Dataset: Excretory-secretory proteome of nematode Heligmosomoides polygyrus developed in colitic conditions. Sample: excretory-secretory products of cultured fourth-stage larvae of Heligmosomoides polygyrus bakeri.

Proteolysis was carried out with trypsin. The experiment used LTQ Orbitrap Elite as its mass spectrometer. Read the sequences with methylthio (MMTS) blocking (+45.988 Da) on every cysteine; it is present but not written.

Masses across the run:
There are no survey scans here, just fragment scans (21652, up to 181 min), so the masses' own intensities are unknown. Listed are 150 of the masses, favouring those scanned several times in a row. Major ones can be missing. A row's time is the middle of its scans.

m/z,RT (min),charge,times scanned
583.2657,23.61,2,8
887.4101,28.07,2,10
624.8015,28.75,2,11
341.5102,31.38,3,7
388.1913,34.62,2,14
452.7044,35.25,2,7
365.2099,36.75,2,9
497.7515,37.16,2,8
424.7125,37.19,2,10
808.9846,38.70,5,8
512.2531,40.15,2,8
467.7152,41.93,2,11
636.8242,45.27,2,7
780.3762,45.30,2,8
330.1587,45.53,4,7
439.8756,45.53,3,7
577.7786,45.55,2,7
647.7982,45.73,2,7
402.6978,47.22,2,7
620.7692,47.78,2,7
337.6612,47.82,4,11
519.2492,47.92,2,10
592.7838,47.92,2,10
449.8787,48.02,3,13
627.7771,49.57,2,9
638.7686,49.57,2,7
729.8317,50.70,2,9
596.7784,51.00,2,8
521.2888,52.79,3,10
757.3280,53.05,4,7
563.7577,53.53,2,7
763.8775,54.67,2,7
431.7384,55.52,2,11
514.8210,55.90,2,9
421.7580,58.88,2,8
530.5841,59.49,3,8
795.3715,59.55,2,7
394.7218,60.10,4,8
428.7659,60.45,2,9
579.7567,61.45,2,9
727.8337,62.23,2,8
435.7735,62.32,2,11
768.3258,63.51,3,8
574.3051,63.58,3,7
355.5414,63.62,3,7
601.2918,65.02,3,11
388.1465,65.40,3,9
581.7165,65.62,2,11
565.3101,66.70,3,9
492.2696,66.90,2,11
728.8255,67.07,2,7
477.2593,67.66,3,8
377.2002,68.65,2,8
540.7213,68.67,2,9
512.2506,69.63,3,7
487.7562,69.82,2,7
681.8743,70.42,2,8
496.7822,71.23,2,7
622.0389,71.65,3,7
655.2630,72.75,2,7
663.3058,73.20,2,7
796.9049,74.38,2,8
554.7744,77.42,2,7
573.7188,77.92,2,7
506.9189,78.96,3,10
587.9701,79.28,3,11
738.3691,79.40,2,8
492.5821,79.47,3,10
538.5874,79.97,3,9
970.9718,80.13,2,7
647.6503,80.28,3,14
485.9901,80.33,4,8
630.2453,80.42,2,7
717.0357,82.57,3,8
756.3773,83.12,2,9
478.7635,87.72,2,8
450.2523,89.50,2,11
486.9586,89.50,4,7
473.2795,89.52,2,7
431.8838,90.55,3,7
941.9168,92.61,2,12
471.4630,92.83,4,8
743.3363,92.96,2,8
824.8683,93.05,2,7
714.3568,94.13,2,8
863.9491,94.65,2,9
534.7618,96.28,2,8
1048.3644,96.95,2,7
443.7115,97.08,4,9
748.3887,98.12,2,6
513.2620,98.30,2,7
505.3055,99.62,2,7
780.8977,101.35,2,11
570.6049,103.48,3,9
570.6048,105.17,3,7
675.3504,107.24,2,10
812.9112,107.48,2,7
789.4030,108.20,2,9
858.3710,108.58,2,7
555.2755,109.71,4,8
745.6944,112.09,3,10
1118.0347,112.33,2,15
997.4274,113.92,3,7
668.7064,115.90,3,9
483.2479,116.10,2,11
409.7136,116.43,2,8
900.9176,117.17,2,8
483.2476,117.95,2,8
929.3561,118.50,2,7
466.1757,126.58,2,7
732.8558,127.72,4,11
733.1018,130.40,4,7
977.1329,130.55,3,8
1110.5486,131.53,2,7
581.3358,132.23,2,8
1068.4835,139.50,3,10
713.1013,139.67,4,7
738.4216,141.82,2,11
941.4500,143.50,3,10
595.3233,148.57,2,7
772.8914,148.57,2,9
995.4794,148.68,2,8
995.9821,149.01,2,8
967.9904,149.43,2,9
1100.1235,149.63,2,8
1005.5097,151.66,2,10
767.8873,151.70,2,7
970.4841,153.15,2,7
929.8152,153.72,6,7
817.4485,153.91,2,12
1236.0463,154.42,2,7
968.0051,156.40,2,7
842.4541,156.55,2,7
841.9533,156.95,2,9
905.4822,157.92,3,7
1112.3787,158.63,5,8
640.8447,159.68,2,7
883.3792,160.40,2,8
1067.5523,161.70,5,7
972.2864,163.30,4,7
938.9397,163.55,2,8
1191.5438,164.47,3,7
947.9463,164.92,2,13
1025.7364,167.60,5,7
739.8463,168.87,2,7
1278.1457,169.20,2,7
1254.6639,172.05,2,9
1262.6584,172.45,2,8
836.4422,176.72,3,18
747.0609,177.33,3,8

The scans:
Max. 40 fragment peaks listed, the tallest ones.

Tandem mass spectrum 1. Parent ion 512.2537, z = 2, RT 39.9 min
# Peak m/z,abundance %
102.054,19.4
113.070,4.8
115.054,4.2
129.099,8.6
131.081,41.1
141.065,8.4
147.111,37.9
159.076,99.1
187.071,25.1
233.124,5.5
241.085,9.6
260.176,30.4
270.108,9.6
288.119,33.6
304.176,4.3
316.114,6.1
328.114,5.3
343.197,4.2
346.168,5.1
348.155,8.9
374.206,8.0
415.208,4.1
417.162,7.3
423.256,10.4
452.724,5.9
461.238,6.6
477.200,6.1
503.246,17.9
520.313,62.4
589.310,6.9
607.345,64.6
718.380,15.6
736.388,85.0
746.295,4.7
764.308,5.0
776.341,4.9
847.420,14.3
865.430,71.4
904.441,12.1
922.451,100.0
First choice: TGEESPYIK - 99%
Protein: Inhibitor_I29 domain-containing protein (HPBE_LOCUS856, A0A183F3W3)
Identified fragments: 102.054 (imm(E)), 131.081 (a2), 141.065 (b2-H2O), 147.111 (y1), 159.076 (b2), 187.071 (internal GE), 270.108 (b3-H2O), 288.119 (b3), 304.176 (y5 2+), 316.114 (internal GEE), 348.155 (internal SPY), 374.206 (internal PYI), 417.162 (b4), 423.256 (y3), 452.724 (y8-H2O 2+), 461.238 (internal SPYI), 477.200 (internal ESPY), 503.246 (parent-H2O 2+), 520.313 (y4), 607.345 (y5), 718.380 (y6-H2O), 736.388 (y6), 746.295 (b7-H2O), 764.308 (b7), 847.420 (y7-H2O), 865.430 (y7), 904.441 (y8-H2O), 922.451 (y8)

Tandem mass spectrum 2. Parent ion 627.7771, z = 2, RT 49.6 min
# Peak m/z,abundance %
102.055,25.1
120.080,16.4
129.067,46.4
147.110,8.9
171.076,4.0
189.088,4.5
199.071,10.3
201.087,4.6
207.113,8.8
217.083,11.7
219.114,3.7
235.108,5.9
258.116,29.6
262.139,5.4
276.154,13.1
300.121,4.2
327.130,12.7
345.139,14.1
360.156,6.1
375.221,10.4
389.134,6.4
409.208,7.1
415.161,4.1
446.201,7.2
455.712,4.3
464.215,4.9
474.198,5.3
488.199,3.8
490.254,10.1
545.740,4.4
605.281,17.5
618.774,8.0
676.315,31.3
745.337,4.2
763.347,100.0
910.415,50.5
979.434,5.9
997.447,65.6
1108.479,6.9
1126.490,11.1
First choice: GAESFSADDVEK - 99%
Protein: GLOBIN domain-containing protein (A0A183F3E5)
Identified fragments: 102.055 (imm(E)), 120.080 (imm(F)), 129.067 (b2), 147.110 (y1), 189.088 (internal ES-CO), 199.071 (internal ES-H2O), 201.087 (internal AE), 207.113 (internal SF-CO), 217.083 (internal ES), 235.108 (internal SF), 276.154 (y2), 327.130 (b4-H2O), 345.139 (b4), 375.221 (y3), 455.712 (y8 2+), 474.198 (b5-H2O), 490.254 (y4), 605.281 (y5), 618.774 (parent-H2O 2+), 676.315 (y6), 745.337 (y7-H2O), 763.347 (y7), 910.415 (y8), 979.434 (y9-H2O), 997.447 (y9), 1108.479 (y10-H2O), 1126.490 (y10)

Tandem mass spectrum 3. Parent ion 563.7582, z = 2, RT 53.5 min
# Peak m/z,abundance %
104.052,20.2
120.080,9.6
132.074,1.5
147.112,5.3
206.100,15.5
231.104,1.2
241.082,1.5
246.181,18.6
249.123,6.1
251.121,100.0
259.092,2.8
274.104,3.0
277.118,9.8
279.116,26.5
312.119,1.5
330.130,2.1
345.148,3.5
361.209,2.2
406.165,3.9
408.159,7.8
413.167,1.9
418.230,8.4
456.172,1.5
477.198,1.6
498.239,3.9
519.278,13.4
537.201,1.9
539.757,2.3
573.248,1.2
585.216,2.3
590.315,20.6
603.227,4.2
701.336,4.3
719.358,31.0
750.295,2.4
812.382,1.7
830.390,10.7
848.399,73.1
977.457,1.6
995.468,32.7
First choice: MFEEATGDVK - 99%
Protein: F-BAR domain-containing protein (HPBE_LOCUS9834, A0A3P7ZEG5)
Identified fragments: 104.052 (imm(M)), 120.080 (imm(F)), 147.112 (y1), 241.082 (internal EE-H2O), 246.181 (y2), 249.123 (internal FE-CO), 251.121 (a2), 259.092 (internal EE), 274.104 (internal TGD), 277.118 (internal FE), 279.116 (b2), 312.119 (internal EEA-H2O), 330.130 (internal EEA), 361.209 (y3), 408.159 (b3), 418.230 (y4), 477.198 (internal FEEA), 498.239 (y9 2+), 519.278 (y5), 537.201 (b4), 590.315 (y6), 719.358 (y7), 830.390 (y8-H2O), 848.399 (y8), 977.457 (y9-H2O), 995.468 (y9)

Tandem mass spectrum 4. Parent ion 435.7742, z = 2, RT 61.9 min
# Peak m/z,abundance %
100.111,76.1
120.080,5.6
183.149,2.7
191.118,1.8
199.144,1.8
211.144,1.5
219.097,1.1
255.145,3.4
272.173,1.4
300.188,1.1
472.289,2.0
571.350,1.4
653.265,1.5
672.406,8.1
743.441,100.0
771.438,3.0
First choice: AIITSLPR - 60%
Protein: Secreted protein (HPBE_LOCUS11894, A0A183FUK6), if the peptide is right
Identified fragments: 255.145 (y2-NH3), 272.173 (y2), 472.289 (y4)

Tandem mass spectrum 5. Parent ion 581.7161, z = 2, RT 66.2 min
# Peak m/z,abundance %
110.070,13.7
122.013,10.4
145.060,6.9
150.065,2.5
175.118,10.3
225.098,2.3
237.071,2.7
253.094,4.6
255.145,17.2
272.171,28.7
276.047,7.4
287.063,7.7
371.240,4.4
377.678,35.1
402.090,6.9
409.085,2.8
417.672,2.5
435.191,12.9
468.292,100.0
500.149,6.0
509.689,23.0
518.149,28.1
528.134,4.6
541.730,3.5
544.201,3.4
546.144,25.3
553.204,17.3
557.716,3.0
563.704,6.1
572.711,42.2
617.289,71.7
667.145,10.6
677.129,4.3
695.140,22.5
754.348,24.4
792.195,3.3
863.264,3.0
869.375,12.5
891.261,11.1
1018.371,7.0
First choice: GSCDHCPVPR - 99%
Protein: Col_cuticle_N domain-containing protein (HPBE_LOCUS23064, A0A183GK47)
Identified fragments: 110.070 (imm(H)), 145.060 (b2), 175.118 (y1), 225.098 (internal DH-CO), 253.094 (internal DH), 255.145 (y2-NH3), 272.171 (y2), 276.047 (b3-H2O), 287.063 (internal HC), 371.240 (y3), 377.678 (y6 2+), 402.090 (internal CDH), 409.085 (b4), 435.191 (y7 2+), 468.292 (y4), 509.689 (y8 2+), 518.149 (a5), 528.134 (b5-H2O), 544.201 (y9-H2O 2+), 546.144 (b5), 553.204 (y9 2+), 572.711 (parent-H2O 2+), 617.289 (y5), 667.145 (a6), 677.129 (b6-H2O), 695.140 (b6), 754.348 (y6), 792.195 (b7), 863.264 (a8), 869.375 (y7), 891.261 (b8), 1018.371 (y8)

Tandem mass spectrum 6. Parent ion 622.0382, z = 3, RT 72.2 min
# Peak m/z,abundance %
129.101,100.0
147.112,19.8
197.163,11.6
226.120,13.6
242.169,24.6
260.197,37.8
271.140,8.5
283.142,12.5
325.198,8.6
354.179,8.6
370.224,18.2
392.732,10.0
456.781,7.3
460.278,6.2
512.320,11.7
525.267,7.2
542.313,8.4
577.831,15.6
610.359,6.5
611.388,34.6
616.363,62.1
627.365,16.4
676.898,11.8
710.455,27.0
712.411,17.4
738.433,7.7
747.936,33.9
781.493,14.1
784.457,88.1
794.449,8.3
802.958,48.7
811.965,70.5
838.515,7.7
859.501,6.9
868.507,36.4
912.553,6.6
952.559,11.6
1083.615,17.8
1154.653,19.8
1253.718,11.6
First choice: KIQAAVVAGNKPNLAELK - 99%
Protein: Fatty-acid and retinol-binding protein 1 (HPBE_LOCUS23575, A0A183GLK6)
Identified fragments: 129.101 (y1-H2O), 147.112 (y1), 260.197 (y2), 271.140 (internal QAA), 392.732 (y7 2+), 456.781 (y8 2+), 460.278 (y4), 512.320 (b5), 525.267 (internal PNLAE), 542.313 (y10 2+), 577.831 (y11 2+), 611.388 (b6), 616.363 (parent-NH3 3+), 627.365 (y12 2+), 676.898 (y13 2+), 710.455 (b7), 712.411 (y14 2+), 738.433 (b15 2+), 747.936 (y15 2+), 781.493 (b8), 784.457 (y7), 794.449 (b16-NH3 2+), 802.958 (b16 2+), 811.965 (y16 2+), 838.515 (b9), 859.501 (b17 2+), 868.507 (y17 2+), 912.553 (y8), 952.559 (b10), 1083.615 (y10), 1154.653 (y11), 1253.718 (y12)

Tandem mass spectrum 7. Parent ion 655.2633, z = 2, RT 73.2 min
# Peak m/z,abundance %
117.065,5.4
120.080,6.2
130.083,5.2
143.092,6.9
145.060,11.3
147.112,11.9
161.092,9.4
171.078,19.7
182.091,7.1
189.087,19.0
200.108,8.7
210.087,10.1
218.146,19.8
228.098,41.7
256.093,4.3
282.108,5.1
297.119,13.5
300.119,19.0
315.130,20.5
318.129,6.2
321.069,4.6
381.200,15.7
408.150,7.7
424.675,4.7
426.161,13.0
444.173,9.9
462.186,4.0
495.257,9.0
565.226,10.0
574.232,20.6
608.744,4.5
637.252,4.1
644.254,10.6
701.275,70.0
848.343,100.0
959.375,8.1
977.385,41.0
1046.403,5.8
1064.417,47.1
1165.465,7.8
First choice: GSTSEFGCNYAK - 99%
Protein: Salivary lipocalin (HPBE_LOCUS10162, A0A183FQW0)
Identified fragments: 117.065 (a2), 120.080 (imm(F)), 145.060 (b2), 147.112 (y1), 161.092 (internal ST-CO), 171.078 (internal ST-H2O), 189.087 (internal ST), 228.098 (b3-H2O), 300.119 (internal TSE-H2O), 315.130 (b4-H2O), 318.129 (internal TSE), 321.069 (internal GCN), 424.675 (y7 2+), 444.173 (b5-H2O), 462.186 (b5), 495.257 (y4), 574.232 (y10-H2O 2+), 644.254 (y5), 701.275 (y6), 848.343 (y7), 959.375 (y8-H2O), 977.385 (y8), 1046.403 (y9-H2O), 1064.417 (y9), 1165.465 (y10)

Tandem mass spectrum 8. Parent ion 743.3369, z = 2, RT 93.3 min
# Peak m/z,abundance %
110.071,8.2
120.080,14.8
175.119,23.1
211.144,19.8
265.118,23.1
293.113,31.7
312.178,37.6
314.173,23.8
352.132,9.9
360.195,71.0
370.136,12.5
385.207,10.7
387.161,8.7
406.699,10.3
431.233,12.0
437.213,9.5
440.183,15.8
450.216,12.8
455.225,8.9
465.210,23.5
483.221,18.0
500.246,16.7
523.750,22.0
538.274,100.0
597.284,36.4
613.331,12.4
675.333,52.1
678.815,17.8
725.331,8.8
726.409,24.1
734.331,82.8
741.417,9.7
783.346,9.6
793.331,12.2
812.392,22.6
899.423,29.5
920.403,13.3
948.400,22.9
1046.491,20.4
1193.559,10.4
First choice: EYFFSHHPEHR - 99%
Protein: GLOBIN domain-containing protein (HPBE_LOCUS8958, A0A183FNA3)
Identified fragments: 110.071 (imm(H)), 120.080 (imm(F)), 175.119 (y1), 265.118 (a2), 293.113 (b2), 312.178 (y2), 406.699 (y6 2+), 440.183 (b3), 450.216 (y7 2+), 523.750 (y8 2+), 538.274 (y4), 597.284 (y9 2+), 675.333 (y5), 678.815 (y10 2+), 734.331 (parent-H2O 2+), 793.331 (b6-H2O), 812.392 (y6), 899.423 (y7), 920.403 (a7), 948.400 (b7), 1046.491 (y8), 1193.559 (y9)

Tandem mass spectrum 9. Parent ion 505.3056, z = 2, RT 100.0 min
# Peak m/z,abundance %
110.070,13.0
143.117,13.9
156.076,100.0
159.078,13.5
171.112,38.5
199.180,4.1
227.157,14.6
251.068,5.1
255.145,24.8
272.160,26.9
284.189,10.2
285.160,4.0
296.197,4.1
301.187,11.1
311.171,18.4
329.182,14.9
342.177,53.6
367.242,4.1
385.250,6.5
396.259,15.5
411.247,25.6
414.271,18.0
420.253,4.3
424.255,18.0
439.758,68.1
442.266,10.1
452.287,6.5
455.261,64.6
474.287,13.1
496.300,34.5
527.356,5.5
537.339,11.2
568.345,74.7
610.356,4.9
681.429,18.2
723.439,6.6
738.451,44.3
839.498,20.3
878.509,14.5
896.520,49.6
First choice: LGTGLLLSVH - 99%
Protein: GLOBIN domain-containing protein (HPBE_LOCUS208, A0A183F277)
Identified fragments: 110.070 (imm(H)), 143.117 (a2), 156.076 (y1), 159.078 (internal GT), 171.112 (b2), 255.145 (y2), 272.160 (b3), 301.187 (a4), 311.171 (b4-H2O), 329.182 (b4), 342.177 (y3), 411.247 (y8-H2O 2+), 414.271 (a5), 420.253 (y8 2+), 424.255 (b5-H2O), 439.758 (y9-H2O 2+), 442.266 (b5), 455.261 (y4), 496.300 (parent-H2O 2+), 537.339 (b6-H2O), 568.345 (y5), 681.429 (y6), 738.451 (y7), 839.498 (y8), 878.509 (y9-H2O), 896.520 (y9)

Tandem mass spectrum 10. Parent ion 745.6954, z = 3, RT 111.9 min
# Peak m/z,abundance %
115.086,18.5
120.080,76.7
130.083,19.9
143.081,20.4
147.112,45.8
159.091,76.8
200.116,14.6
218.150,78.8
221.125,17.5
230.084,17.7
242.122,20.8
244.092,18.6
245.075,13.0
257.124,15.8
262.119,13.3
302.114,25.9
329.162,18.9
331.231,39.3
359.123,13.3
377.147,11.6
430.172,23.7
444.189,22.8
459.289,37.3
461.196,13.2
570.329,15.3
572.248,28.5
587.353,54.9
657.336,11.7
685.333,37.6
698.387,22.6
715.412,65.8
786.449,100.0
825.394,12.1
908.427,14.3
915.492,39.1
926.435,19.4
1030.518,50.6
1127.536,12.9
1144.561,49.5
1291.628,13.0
First choice: AAWDQLGTTFNDEAQQQLAK - 99%
Protein: GLOBIN domain-containing protein (HPBE_LOCUS14590, A0A183G0G6)
Identified fragments: 115.086 (a2), 120.080 (imm(F)), 143.081 (b2), 147.112 (y1), 159.091 (imm(W)), 218.150 (y2), 244.092 (internal DQ), 245.075 (internal DE), 257.124 (internal QQ), 262.119 (internal FN), 302.114 (internal WD), 329.162 (b3), 331.231 (y3), 359.123 (internal NDE), 377.147 (internal FND), 430.172 (internal WDQ), 444.189 (b4), 459.289 (y4), 570.329 (y5-NH3), 572.248 (b5), 587.353 (y5), 657.336 (a6), 685.333 (b6), 698.387 (y6-NH3), 715.412 (y6), 786.449 (y7), 825.394 (b8-H2O), 915.492 (y8), 926.435 (b9-H2O), 1030.518 (y9), 1127.536 (y10-NH3), 1144.561 (y10), 1291.628 (y11)

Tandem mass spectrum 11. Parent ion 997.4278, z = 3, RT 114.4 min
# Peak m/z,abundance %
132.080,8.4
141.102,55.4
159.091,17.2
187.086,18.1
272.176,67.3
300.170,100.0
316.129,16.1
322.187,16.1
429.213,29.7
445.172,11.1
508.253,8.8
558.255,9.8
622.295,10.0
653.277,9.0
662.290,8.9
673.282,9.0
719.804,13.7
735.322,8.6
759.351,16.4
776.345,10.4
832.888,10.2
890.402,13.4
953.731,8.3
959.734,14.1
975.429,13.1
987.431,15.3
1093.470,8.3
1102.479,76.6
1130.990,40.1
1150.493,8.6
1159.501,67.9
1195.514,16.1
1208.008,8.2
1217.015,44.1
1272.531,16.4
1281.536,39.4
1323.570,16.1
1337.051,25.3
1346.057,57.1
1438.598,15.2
First choice: LWEEDGGPDPDDLLDQGYTDHNGEFR - 99%
Protein: Transthyretin-like family protein (HPBE_LOCUS14156, A0A183FZH2)
Identified fragments: 159.091 (imm(W)), 272.176 (a2), 300.170 (b2), 316.129 (internal WE), 322.187 (y2), 429.213 (b3), 445.172 (internal WEE), 508.253 (y4), 558.255 (b4), 622.295 (y5), 653.277 (internal PDPDDL), 662.290 (y11 2+), 673.282 (b5), 719.804 (y12 2+), 759.351 (y6), 776.345 (y13 2+), 832.888 (y14 2+), 890.402 (y15 2+), 959.734 (y25 3+), 975.429 (y8), 987.431 (y17-H2O 2+), 1093.470 (y19-H2O 2+), 1102.479 (y19 2+), 1130.990 (y20 2+), 1150.493 (y21-H2O 2+), 1159.501 (y21 2+), 1195.514 (y10), 1208.008 (y22-H2O 2+), 1217.015 (y22 2+), 1272.531 (y23-H2O 2+), 1281.536 (y23 2+), 1323.570 (y11), 1337.051 (y24-H2O 2+), 1346.057 (y24 2+), 1438.598 (y12)

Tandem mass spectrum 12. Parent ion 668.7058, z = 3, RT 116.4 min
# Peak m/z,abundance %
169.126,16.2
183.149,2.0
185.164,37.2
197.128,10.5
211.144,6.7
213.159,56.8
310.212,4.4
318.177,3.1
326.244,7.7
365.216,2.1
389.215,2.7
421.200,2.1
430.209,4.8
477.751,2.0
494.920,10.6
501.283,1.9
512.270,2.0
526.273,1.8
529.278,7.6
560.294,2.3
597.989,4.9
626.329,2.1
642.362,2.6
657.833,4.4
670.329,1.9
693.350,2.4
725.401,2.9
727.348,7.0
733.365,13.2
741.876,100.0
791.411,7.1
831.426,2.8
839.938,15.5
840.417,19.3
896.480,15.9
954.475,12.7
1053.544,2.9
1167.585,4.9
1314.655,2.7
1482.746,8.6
First choice: VILPVPAFNVINGGSHAGNK - 99%
Protein: Enolase (HPBE_LOCUS19274, A0A183GB30)
Identified fragments: 183.149 (internal LP-CO), 185.164 (a2), 197.128 (internal PV), 211.144 (internal LP), 213.159 (b2), 310.212 (internal LPV), 318.177 (y3), 326.244 (b3), 365.216 (internal PVPA), 389.215 (y4), 421.200 (y9 2+), 430.209 (internal PAFN), 526.273 (y5), 529.278 (internal PAFNV), 560.294 (y17 3+), 597.989 (y18 3+), 626.329 (internal PVPAFN), 642.362 (internal PAFNVI), 657.833 (y13 2+), 670.329 (y7), 693.350 (y14 2+), 727.348 (y8), 733.365 (y15-NH3 2+), 741.876 (y15 2+), 791.411 (y16 2+), 831.426 (y17-NH3 2+), 839.938 (y17 2+), 896.480 (y18 2+), 954.475 (y10), 1053.544 (y11), 1167.585 (y12), 1314.655 (y13), 1482.746 (y15)

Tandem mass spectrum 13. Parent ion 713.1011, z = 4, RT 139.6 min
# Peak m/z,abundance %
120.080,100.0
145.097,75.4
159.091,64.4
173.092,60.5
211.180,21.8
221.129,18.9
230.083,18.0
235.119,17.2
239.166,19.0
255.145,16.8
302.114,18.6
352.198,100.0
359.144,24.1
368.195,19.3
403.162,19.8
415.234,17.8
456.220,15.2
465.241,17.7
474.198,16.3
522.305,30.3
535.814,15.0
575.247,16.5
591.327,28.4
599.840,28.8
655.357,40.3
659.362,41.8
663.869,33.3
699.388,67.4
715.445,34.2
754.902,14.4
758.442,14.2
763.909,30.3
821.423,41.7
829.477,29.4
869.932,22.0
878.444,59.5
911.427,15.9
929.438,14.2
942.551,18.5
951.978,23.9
First choice: TAWDTLGTTFNDEAQQQLAVHGLPHV - 99%
Protein: GLOBIN domain-containing protein (HPBE_LOCUS7986, A0A183FL83)
Identified fragments: 120.080 (imm(F)), 145.097 (a2), 159.091 (imm(W)), 173.092 (b2), 235.119 (internal PH), 255.145 (y2), 302.114 (internal WD), 352.198 (y3), 403.162 (internal WDT), 415.234 (y8 2+), 456.220 (internal AQQQ), 474.198 (b4), 522.305 (y5), 535.814 (y10 2+), 575.247 (b5), 591.327 (y11-NH3 2+), 599.840 (y11 2+), 655.357 (y12-NH3 2+), 659.362 (y6), 663.869 (y12 2+), 699.388 (y13 2+), 754.902 (y14-H2O 2+), 763.909 (y14 2+), 821.423 (y15 2+), 829.477 (y8), 869.932 (y16-NH3 2+), 878.444 (y16 2+), 929.438 (b9-H2O), 942.551 (y9), 951.978 (y17 2+)

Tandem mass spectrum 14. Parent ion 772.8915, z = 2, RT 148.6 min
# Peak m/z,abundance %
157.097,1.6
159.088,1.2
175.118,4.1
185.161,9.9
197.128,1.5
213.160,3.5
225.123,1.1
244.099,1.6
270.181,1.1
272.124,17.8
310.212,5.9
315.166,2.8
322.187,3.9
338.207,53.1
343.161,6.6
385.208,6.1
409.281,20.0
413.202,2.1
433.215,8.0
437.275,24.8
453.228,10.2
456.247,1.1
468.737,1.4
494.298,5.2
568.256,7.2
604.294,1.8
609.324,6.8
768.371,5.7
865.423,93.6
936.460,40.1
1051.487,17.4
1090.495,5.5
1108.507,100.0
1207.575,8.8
First choice: (pyro)-QILVGDAPSLDMFR - 99%
Protein: Fatty-acid and retinol-binding protein 1 (Q962H2)
Identified fragments: 157.097 (internal VG), 175.118 (y1), 197.128 (a2), 213.160 (internal LV), 225.123 (b2), 270.181 (internal LVG), 272.124 (internal VGD), 310.212 (a3), 322.187 (y2), 338.207 (b3), 343.161 (internal VGDA), 385.208 (internal LVGD), 409.281 (a4), 413.202 (internal PSLD), 433.215 (y7 2+), 437.275 (b4), 453.228 (y3), 468.737 (y8 2+), 494.298 (b5), 568.256 (y4), 604.294 (y11 2+), 609.324 (b6), 768.371 (y6), 865.423 (y7), 936.460 (y8), 1051.487 (y9), 1090.495 (y10-H2O), 1108.507 (y10), 1207.575 (y11)

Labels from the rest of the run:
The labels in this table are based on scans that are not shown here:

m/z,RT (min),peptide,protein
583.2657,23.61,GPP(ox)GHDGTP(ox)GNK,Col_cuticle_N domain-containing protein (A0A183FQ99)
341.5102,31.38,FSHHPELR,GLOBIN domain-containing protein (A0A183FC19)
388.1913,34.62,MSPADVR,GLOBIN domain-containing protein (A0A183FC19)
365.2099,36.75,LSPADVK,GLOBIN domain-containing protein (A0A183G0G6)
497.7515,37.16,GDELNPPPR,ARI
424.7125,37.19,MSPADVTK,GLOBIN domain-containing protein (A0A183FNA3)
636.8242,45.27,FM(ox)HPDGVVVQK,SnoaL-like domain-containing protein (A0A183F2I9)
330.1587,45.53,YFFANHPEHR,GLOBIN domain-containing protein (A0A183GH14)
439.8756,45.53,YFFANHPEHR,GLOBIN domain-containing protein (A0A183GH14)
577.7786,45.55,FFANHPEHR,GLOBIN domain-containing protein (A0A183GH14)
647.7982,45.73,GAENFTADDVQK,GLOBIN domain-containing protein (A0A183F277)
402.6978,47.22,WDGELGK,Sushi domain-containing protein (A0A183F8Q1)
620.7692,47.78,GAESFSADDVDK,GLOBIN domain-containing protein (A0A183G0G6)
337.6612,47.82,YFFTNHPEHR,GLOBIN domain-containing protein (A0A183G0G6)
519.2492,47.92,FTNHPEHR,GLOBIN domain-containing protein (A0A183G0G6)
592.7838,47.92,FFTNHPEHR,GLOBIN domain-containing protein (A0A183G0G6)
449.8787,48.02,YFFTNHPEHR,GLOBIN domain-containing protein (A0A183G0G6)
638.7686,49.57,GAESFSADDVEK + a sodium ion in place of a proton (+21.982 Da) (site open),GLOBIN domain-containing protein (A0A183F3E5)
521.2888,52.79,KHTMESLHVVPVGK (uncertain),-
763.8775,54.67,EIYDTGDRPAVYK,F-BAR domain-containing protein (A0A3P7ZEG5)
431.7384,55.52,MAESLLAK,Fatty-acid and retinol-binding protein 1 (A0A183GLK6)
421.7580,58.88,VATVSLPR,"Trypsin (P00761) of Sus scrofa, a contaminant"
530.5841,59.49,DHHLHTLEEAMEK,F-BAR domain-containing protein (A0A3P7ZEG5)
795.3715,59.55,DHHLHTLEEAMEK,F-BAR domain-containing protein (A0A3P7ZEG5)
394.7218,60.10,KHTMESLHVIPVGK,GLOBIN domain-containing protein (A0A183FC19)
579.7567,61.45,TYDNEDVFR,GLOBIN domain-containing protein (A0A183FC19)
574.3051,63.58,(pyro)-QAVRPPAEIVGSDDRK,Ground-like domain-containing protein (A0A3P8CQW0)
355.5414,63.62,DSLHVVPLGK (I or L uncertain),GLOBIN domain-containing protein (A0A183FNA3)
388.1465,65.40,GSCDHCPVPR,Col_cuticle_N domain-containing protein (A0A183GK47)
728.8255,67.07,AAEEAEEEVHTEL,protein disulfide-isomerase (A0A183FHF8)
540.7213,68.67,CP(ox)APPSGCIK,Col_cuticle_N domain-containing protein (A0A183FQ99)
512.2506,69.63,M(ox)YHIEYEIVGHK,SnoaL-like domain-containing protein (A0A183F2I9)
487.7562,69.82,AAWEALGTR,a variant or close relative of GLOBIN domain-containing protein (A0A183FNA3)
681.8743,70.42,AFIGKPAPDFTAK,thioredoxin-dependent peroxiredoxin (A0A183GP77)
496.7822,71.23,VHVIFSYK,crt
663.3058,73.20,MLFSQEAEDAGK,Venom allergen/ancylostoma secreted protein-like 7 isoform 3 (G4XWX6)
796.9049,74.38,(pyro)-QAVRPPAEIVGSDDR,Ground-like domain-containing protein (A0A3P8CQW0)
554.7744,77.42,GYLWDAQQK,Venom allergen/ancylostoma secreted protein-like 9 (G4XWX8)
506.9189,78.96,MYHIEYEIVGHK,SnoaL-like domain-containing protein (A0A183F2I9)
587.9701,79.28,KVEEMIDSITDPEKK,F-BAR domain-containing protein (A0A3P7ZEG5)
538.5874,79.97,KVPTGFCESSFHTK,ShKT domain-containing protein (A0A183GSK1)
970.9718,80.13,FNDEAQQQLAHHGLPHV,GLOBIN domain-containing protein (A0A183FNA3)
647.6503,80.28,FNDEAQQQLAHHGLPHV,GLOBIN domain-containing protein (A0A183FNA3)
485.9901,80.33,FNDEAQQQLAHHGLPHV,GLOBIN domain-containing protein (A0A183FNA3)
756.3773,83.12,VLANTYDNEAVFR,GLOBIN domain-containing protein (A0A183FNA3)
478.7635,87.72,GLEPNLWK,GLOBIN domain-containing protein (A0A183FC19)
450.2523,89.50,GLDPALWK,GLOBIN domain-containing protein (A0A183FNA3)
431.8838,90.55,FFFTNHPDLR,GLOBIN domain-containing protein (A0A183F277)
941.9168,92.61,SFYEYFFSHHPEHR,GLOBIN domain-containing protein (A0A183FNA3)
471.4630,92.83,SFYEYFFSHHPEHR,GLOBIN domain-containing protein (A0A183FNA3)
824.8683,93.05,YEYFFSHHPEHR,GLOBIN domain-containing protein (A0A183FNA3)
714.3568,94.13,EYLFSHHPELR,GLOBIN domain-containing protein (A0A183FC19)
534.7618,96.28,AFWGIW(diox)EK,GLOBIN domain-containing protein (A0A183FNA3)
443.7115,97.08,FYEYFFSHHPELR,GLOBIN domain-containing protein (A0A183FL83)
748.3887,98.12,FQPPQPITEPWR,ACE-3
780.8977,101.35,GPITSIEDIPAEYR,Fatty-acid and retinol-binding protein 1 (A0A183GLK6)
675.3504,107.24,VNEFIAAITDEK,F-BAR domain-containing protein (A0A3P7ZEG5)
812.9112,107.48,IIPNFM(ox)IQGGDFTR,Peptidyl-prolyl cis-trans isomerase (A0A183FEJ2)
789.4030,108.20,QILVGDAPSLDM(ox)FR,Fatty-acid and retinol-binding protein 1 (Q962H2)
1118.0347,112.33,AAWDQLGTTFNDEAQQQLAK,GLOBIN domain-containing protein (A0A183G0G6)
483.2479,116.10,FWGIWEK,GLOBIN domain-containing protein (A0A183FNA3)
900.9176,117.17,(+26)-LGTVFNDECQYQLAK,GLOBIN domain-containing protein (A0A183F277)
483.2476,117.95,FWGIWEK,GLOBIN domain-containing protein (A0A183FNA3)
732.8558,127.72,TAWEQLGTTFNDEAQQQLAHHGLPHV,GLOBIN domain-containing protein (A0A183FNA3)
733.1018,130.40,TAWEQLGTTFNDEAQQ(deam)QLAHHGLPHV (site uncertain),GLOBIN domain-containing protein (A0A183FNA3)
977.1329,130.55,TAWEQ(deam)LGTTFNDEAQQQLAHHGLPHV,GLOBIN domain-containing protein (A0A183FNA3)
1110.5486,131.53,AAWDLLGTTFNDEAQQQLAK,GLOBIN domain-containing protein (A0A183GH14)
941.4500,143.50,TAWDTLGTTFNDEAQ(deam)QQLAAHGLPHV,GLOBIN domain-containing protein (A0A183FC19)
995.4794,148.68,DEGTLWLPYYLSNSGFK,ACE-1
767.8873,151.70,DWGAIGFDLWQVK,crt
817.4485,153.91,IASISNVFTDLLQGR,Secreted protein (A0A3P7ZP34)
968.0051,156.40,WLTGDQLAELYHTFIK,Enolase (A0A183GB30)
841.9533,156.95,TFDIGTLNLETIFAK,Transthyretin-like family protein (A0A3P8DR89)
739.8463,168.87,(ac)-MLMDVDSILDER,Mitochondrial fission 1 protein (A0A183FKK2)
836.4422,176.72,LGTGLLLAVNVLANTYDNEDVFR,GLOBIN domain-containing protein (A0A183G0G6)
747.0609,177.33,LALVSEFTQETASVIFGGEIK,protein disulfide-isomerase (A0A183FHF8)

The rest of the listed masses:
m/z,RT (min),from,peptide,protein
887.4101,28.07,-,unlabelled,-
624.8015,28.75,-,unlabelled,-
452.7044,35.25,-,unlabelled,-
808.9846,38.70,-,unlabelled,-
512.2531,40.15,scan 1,TGEESPYIK,Inhibitor_I29 domain-containing protein (A0A183F3W3)
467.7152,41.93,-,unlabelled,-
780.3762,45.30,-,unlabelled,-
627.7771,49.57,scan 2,GAESFSADDVEK,GLOBIN domain-containing protein (A0A183F3E5)
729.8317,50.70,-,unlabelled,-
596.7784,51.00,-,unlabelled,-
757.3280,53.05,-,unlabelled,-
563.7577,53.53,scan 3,MFEEATGDVK,F-BAR domain-containing protein (A0A3P7ZEG5)
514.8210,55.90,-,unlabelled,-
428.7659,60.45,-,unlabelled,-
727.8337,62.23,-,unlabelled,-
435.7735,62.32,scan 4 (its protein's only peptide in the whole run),AIITSLPR (uncertain),"Secreted protein (A0A183FUK6), if the peptide is right (rests on one peptide)"
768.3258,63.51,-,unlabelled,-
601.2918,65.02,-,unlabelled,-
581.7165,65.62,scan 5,GSCDHCPVPR,Col_cuticle_N domain-containing protein (A0A183GK47)
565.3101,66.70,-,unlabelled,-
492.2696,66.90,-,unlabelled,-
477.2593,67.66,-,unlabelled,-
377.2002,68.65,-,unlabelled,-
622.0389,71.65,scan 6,KIQAAVVAGNKPNLAELK,Fatty-acid and retinol-binding protein 1 (A0A183GLK6)
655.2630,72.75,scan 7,GSTSEFGCNYAK,Salivary lipocalin (A0A183FQW0)
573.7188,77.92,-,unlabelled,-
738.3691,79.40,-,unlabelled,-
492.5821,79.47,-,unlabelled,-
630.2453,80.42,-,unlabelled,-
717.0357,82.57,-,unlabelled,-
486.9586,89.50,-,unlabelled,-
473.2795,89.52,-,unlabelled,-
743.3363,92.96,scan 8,EYFFSHHPEHR,GLOBIN domain-containing protein (A0A183FNA3)
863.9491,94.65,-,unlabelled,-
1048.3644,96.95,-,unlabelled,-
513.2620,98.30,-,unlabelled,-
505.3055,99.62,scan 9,LGTGLLLSVH,GLOBIN domain-containing protein (A0A183F277)
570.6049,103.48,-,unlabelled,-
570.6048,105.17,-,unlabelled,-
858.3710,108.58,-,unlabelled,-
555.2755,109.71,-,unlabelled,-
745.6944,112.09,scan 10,AAWDQLGTTFNDEAQQQLAK,GLOBIN domain-containing protein (A0A183G0G6)
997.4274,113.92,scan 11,LWEEDGGPDPDDLLDQGYTDHNGEFR,Transthyretin-like family protein (A0A183FZH2)
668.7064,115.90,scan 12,VILPVPAFNVINGGSHAGNK,Enolase (A0A183GB30)
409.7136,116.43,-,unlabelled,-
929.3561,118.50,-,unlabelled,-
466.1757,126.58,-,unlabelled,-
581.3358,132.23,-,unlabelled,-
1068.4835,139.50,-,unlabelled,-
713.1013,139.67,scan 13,TAWDTLGTTFNDEAQQQLAVHGLPHV,GLOBIN domain-containing protein (A0A183FL83)
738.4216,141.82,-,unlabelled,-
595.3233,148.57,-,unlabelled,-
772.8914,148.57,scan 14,(pyro)-QILVGDAPSLDMFR,Fatty-acid and retinol-binding protein 1 (Q962H2)
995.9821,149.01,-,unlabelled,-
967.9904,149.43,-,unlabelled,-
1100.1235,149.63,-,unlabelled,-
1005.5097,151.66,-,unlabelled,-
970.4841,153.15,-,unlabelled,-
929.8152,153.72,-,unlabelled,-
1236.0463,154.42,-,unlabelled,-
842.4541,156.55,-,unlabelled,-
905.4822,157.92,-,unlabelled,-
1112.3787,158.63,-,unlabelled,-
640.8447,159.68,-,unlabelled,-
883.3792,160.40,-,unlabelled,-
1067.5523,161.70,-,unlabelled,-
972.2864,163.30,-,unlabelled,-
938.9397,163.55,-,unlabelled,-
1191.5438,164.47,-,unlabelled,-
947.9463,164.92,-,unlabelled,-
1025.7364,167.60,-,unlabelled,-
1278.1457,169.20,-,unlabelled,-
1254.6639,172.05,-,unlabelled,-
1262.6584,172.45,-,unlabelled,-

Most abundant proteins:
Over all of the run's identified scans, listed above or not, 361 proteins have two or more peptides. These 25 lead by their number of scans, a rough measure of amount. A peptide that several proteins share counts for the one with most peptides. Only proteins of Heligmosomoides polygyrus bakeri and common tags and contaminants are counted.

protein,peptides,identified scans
"GLOBIN domain-containing protein (HPBE_LOCUS8958, A0A183FNA3)",69,831
"GLOBIN domain-containing protein (HPBE_LOCUS3712, A0A183FC19)",48,524
"F-BAR domain-containing protein (HPBE_LOCUS9834, A0A3P7ZEG5)",95,458
"GLOBIN domain-containing protein (HPBE_LOCUS14590, A0A183G0G6)",28,308
"GLOBIN domain-containing protein (HPBE_LOCUS208, A0A183F277)",25,219
"GLOBIN domain-containing protein (HPBE_LOCUS7986, A0A183FL83)",25,207
"Fatty-acid and retinol-binding protein 1 (HPBE_LOCUS23575, A0A183GLK6)",29,163
"protein disulfide-isomerase (HPBE_LOCUS6202, A0A183FHF8)",33,160
"Calreticulin (crt, Q0VJ74)",29,122
"Carboxylic ester hydrolase (ACE-1, F6LW93)",31,112
"SnoaL-like domain-containing protein (HPBE_LOCUS351, A0A183F2I9)",14,112
Fatty-acid and retinol-binding protein 1 (Q962H2),17,102
Venom allergen/ancylostoma secreted protein-like 1 isoform 3 (G4XWW5),25,99
"Enolase (HPBE_LOCUS19274, A0A183GB30)",20,98
"Trypsin (P00761, Sus scrofa), a common contaminant",14,94
"DUF148 domain-containing protein (HPBE_LOCUS24191, A0A183GNC2)",14,92
GLOBIN domain-containing protein (A0A183F3E5),14,90
"thioredoxin-dependent peroxiredoxin (HPBE_LOCUS24496, A0A183GP77)",16,89
"Salivary lipocalin (HPBE_LOCUS10162, A0A183FQW0)",22,87
"GLOBIN domain-containing protein (HPBE_LOCUS21819, A0A183GH14)",9,85
"Actin (HPBE_LOCUS20066, A0A183GCY5)",30,77
"protein disulfide-isomerase (HPBE_LOCUS18372, A0A183G8Y5)",25,68
"GLOBIN domain-containing protein (HPBE_LOCUS22110, A0A183GHQ6)",17,65
"SCP domain-containing protein (HPBE_LOCUS4593, A0A183FE39)",14,61
Venom allergen/ancylostoma secreted protein-like 3 isoform 1 (G4XWX0),13,61